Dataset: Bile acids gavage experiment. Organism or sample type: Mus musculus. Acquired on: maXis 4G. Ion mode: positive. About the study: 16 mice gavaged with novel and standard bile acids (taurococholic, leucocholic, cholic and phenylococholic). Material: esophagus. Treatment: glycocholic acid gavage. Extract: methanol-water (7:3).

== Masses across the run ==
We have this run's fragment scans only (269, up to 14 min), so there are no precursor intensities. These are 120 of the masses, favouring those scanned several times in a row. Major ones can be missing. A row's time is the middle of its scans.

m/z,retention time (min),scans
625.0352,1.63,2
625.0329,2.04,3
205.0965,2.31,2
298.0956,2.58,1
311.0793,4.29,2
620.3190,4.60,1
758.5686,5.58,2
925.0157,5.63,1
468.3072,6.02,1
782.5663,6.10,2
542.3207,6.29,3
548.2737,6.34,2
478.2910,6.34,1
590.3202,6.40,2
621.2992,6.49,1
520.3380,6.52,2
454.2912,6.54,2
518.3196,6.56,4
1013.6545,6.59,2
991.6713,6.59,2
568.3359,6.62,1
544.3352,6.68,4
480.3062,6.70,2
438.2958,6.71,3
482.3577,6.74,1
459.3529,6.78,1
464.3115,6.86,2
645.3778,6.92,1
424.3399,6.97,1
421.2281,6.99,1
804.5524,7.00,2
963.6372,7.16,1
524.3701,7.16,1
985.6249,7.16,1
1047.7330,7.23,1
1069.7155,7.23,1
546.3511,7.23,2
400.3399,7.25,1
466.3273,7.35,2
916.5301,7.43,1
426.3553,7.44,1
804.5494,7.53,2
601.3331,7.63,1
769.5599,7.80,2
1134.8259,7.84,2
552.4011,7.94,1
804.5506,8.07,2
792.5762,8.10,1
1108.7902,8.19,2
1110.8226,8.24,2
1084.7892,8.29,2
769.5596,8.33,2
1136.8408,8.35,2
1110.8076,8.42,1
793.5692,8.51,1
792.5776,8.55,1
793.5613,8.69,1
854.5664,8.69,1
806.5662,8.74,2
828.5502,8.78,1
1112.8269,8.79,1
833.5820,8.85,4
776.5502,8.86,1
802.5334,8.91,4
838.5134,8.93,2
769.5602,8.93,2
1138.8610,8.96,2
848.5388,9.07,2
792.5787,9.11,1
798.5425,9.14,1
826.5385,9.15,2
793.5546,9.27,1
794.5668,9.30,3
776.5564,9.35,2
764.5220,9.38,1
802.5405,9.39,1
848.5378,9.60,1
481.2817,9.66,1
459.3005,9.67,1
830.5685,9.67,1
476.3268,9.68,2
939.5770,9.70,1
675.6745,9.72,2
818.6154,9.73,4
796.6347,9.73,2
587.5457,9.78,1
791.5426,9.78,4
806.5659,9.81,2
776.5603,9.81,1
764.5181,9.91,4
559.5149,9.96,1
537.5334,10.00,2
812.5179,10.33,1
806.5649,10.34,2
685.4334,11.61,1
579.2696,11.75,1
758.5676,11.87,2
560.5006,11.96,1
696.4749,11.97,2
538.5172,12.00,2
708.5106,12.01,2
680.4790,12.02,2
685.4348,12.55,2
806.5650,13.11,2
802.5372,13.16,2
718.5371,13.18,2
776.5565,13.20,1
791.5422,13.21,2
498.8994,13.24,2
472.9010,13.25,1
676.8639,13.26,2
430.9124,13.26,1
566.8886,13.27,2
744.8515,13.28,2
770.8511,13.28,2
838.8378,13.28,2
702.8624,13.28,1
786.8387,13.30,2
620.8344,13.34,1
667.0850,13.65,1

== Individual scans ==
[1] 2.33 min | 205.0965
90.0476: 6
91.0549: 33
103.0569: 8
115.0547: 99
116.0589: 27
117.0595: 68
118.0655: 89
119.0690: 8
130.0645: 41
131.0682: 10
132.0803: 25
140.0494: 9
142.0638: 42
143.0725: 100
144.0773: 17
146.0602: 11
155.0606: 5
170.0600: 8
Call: C11H13N2O2+; most likely C11H12N2O2 as [M+H]+. No structure assigned. A better scan would help confirm this.
Peaks:
91.0549 = C7H7+ loss of C4H6N2O2
115.0547 = C9H7+ loss of C2H6N2O2
118.0655 = C8H8N+ loss of C3H5NO2
130.0645 = C9H8N+ loss of C2H5NO2
132.0803 = C9H10N+ loss of C2H3NO2
140.0494 = C10H6N+
143.0725 = C10H9N+•
146.0602 = C9H8NO+ loss of C2H5NO
155.0606 = C10H7N2+
170.0600 = C11H8NO+ loss of H2O + NH3
Candidates for C11H12N2O2 [M+H]+, with the chance of each:
Tryptophan, NC(Cc1c[nH]c2ccccc12)C(=O)O 13%
something else 87%

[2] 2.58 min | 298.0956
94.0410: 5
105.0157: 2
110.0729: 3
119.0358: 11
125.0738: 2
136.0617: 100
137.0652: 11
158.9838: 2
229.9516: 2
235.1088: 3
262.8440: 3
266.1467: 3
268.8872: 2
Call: Likely 5'-methylthioadenosine, CSCC1OC(n2cnc3c(N)ncnc32)C(O)C1O (C11H15N5O3S, [M+H]+).
Peaks:
94.0410 = C4H4N3+
119.0358 = C5H3N4+ loss of C6H13NO3S
136.0617 = C5H6N5+ protonated adenine
Candidates for C11H15N5O3S [M+H]+, with the chance of each:
5'-methylthioadenosine, CSCC1OC(n2cnc3c(N)ncnc32)C(O)C1O 72%
something else 28%

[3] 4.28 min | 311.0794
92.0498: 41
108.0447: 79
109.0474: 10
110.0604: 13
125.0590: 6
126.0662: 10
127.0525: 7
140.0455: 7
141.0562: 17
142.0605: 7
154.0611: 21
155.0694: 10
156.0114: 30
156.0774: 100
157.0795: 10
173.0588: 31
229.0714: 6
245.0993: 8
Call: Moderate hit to Sulfadimethoxine, COc1cc(NS(=O)(=O)c2ccc(N)cc2)nc(OC)n1; C12H14N4O4S as [M+H]+. The formula is firmer than the structure. The isomer Sulfadoxine (COc1ncnc(NS(=O)(=O)c2ccc(N)cc2)c1OC) fits about as well.
Peaks:
92.0498 = C6H6N+
108.0447 = C6H6NO+
110.0604 = C6H8NO+
126.0662 = C5H8N3O+ loss of C7H7NO3S
140.0455 = C5H6N3O2+ loss of C7H9NO2S
154.0611 = C6H8N3O2+ loss of C6H7NO2S
155.0694 = C6H9N3O2+•
156.0114 = C6H6NO2S+ loss of C6H9N3O2
156.0774 = C6H10N3O2+ loss of C6H5NO2S
173.0588 = C9H7N3O+•

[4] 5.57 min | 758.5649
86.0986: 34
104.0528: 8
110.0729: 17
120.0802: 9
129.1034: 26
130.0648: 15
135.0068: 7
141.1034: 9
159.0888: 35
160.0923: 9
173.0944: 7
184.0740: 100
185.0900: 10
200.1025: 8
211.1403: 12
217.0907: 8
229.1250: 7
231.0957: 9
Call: PC 34:2, C42H80NO8P, [M+H]+; phosphatidylcholine by its class-specific fragments.
Peaks:
120.0802 = C8H10N+
130.0648 = C9H8N+

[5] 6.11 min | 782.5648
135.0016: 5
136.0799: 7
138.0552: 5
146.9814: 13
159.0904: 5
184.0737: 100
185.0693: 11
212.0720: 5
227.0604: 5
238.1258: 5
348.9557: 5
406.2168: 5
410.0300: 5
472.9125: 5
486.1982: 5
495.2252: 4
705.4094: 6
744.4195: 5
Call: C44H81NO8P+; most likely C44H80NO8P as [M+H]+. No structure assigned. Class: Glycerophospholipids.
Peaks:
138.0552 = C7H8NO2+
185.0693 = C8H11NO4+•
212.0720 = C13H10NO2+

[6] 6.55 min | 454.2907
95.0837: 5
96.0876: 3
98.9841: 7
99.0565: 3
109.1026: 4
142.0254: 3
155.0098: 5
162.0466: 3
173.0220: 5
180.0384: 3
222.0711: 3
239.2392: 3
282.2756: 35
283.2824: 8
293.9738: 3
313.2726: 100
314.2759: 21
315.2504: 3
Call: Lipid: LPE 16:0 (C21H44NO7P, [M+H]+).
Peaks:
98.9841 = H4O4P+
173.0220 = C3H10O6P+

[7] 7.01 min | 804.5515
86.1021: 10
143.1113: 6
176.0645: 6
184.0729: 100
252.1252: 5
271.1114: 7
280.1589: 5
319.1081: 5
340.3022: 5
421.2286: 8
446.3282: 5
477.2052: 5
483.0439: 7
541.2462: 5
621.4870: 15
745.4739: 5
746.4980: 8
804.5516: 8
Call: phosphatidylcholine; PC 38:7; C46H78NO8P; [M+H]+.
Peaks:
340.3022 = C24H38N+
446.3282 = C27H44NO4+
477.2052 = C25H34O7P+
804.5516 = C46H79NO8P+ precursor

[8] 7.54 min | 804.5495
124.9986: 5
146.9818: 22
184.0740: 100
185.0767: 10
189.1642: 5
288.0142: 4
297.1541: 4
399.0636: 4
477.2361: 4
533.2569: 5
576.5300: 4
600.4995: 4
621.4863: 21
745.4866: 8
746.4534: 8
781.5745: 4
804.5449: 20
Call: Lipid PC 38:7 (C46H78NO8P, [M+H]+); chains and positions are not fixed.
Peaks:
189.1642 = C14H21+
600.4995 = C38H66NO4+
621.4863 = C34H70O7P+ loss of C12H9NO

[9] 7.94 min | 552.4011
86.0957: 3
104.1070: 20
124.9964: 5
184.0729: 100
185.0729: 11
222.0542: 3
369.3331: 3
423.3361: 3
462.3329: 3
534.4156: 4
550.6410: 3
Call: Lipid: LPC 20:0 (C28H58NO7P, [M+H]+).
Peaks:
104.1070 = C5H14NO+

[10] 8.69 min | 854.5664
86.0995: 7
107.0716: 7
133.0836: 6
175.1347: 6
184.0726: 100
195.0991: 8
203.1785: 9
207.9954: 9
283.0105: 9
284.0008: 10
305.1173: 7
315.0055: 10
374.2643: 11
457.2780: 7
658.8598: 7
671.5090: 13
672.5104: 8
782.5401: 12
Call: Lipid: PC 42:10 (C50H80NO8P, [M+H]+).
Peaks:
305.1173 = C20H17O3+
315.0055 = C15H8O6P+
671.5090 = C48H65NO+•

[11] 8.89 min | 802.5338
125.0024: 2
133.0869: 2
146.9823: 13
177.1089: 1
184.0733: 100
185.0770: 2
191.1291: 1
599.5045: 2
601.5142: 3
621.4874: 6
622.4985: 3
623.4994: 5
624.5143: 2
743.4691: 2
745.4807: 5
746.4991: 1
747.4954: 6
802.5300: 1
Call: Lipid PC 38:8 (C46H76NO8P, [M+H]+); chains and positions are not fixed.
Peaks:
745.4807 = C43H70O8P+ loss of C3H7N
747.4954 = C43H72O8P+ loss of C3H5N

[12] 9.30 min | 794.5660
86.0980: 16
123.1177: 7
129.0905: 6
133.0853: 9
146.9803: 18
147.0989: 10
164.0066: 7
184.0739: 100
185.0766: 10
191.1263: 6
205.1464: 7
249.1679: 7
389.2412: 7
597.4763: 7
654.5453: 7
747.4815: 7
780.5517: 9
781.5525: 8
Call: C45H81NO8P+; most likely C45H80NO8P as [M+H]+. No structure assigned.
Peaks:
123.1177 = C9H15+
129.0905 = C7H13O2+

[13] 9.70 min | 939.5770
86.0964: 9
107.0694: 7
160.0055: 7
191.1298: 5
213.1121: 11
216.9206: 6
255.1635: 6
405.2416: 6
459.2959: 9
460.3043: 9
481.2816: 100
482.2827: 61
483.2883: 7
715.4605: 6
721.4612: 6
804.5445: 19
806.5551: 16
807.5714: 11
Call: C56H86NaO6P2+; most likely C28H43O3P as [2M+Na]+. No structure assigned. Another ion of the same compound would help confirm this.

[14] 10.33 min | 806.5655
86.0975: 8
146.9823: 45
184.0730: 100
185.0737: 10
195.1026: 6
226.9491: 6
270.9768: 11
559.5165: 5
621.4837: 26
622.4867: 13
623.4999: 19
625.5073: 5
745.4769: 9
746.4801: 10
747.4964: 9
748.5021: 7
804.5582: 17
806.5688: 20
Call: C46H81NO8P+; most likely C46H80NO8P as [M+H]+. No structure assigned.
Peaks:
86.0975 = C5H12N+
195.1026 = C11H15O3+
622.4867 = C40H64NO4+
623.4999 = C34H72O7P+ loss of C12H9NO
747.4964 = C43H72O8P+ loss of C3H9N
806.5688 = C46H81NO8P+ precursor

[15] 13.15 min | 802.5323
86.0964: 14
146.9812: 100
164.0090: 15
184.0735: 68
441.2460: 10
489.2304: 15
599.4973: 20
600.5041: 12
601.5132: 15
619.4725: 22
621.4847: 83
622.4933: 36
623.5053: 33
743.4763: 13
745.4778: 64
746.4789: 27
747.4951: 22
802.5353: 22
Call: Likely the lipid PC 36:5 (C44H78NO8P, [M+Na]+).
Peaks:
86.0964 = C5H12N+
146.9812 = C2H5NaO4P+
164.0090 = C2H8NNaO4P+
622.4933 = C35H70NNaO4P+ loss of C9H8O4
745.4778 = C41H71NaO8P+ loss of C3H7N
802.5353 = C44H78NNaO8P+ precursor

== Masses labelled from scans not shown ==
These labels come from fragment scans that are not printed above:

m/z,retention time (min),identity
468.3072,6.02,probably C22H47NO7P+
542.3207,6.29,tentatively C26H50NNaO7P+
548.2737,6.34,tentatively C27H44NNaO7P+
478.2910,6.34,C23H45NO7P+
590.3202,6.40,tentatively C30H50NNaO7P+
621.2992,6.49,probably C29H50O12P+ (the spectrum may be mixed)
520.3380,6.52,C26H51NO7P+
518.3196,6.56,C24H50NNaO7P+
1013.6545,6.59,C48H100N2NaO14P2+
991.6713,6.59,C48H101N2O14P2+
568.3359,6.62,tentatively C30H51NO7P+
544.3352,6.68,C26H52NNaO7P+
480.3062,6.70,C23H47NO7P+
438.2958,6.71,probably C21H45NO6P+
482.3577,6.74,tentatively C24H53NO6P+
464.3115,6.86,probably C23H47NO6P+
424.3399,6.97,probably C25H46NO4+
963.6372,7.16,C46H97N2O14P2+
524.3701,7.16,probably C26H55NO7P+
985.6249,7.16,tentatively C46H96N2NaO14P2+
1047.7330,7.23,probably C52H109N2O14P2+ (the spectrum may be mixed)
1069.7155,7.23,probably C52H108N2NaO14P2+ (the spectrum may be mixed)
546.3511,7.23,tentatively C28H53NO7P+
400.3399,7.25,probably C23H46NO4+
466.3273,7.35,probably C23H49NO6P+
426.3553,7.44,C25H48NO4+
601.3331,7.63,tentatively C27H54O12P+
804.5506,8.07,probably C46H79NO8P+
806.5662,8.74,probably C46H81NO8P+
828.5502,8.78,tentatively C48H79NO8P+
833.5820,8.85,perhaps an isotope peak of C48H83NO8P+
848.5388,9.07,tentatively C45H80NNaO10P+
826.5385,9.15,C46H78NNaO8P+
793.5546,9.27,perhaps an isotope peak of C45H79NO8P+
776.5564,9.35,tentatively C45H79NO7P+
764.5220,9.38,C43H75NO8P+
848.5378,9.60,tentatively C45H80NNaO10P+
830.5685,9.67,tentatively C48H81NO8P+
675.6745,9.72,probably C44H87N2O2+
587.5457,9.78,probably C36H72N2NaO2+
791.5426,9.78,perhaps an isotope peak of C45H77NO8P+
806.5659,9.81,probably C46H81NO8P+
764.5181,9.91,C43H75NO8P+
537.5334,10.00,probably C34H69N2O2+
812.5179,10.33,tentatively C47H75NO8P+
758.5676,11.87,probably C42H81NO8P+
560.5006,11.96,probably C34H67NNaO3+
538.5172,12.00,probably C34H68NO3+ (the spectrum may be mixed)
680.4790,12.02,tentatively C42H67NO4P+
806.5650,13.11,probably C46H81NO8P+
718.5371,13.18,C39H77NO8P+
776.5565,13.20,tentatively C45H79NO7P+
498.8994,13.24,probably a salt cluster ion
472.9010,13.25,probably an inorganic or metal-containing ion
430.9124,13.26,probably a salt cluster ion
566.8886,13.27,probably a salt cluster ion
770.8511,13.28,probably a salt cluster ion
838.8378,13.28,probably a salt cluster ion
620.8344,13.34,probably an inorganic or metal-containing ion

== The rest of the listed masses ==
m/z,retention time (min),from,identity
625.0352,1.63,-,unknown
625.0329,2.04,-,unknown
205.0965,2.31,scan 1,probably C11H12N2O2 [M+H]+
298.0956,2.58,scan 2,"likely 5'-methylthioadenosine, C11H15N5O3S [M+H]+"
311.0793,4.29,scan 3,"tentatively Sulfadimethoxine or an isomer, C12H14N4O4S [M+H]+, often an added standard"
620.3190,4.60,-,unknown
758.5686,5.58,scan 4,"PC 34:2, C42H80NO8P [M+H]+"
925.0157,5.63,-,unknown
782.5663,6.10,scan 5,probably C44H80NO8P [M+H]+
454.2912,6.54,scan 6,"LPE 16:0, C21H44NO7P [M+H]+"
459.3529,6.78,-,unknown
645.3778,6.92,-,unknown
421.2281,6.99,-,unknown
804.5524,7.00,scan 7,"PC 38:7, C46H78NO8P [M+H]+"
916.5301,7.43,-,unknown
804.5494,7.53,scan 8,"PC 38:7, C46H78NO8P [M+H]+"
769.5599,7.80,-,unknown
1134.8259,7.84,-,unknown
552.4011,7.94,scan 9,"LPC 20:0, C28H58NO7P [M+H]+"
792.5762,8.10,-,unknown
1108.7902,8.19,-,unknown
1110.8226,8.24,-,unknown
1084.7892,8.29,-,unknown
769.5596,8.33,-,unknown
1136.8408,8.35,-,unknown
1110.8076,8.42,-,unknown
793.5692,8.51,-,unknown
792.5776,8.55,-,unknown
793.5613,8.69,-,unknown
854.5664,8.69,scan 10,"PC 42:10, C50H80NO8P [M+H]+"
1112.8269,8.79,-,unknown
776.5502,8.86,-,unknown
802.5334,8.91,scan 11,"PC 38:8, C46H76NO8P [M+H]+"
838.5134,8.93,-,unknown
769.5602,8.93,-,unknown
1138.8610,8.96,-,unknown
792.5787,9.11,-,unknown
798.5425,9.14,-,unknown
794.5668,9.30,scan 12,probably C45H80NO8P [M+H]+
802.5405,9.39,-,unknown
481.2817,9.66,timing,probably [M+Na]+ of the molecule that gives 939.5770 (C28H43O3P)
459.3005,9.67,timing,probably [M+H]+ of the molecule that gives 939.5770 (C28H43O3P)
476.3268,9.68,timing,probably [M+NH4]+ of the molecule that gives 939.5770 (C28H43O3P)
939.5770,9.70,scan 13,probably C28H43O3P [2M+Na]+
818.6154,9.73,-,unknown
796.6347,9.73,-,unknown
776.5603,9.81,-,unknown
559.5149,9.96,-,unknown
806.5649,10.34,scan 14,probably C46H80NO8P [M+H]+
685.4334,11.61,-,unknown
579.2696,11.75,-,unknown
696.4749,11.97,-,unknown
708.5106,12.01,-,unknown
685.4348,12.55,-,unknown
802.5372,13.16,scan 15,"likely PC 36:5, C44H78NO8P [M+Na]+"
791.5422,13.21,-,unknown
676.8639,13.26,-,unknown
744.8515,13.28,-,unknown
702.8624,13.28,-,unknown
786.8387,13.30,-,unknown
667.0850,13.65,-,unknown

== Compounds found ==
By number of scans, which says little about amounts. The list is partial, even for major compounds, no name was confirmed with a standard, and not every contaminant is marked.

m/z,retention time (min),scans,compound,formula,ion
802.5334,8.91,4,PC 38:8,C46H76NO8P,[M+H]+
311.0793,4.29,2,"tentatively Sulfadimethoxine or an isomer, often an added standard",C12H14N4O4S,[M+H]+
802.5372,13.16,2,likely PC 36:5,C44H78NO8P,[M+Na]+
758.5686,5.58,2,PC 34:2,C42H80NO8P,[M+H]+
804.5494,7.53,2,PC 38:7,C46H78NO8P,[M+H]+
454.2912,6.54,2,LPE 16:0,C21H44NO7P,[M+H]+
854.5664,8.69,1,PC 42:10,C50H80NO8P,[M+H]+
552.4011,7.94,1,LPC 20:0,C28H58NO7P,[M+H]+
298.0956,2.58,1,likely 5'-methylthioadenosine,C11H15N5O3S,[M+H]+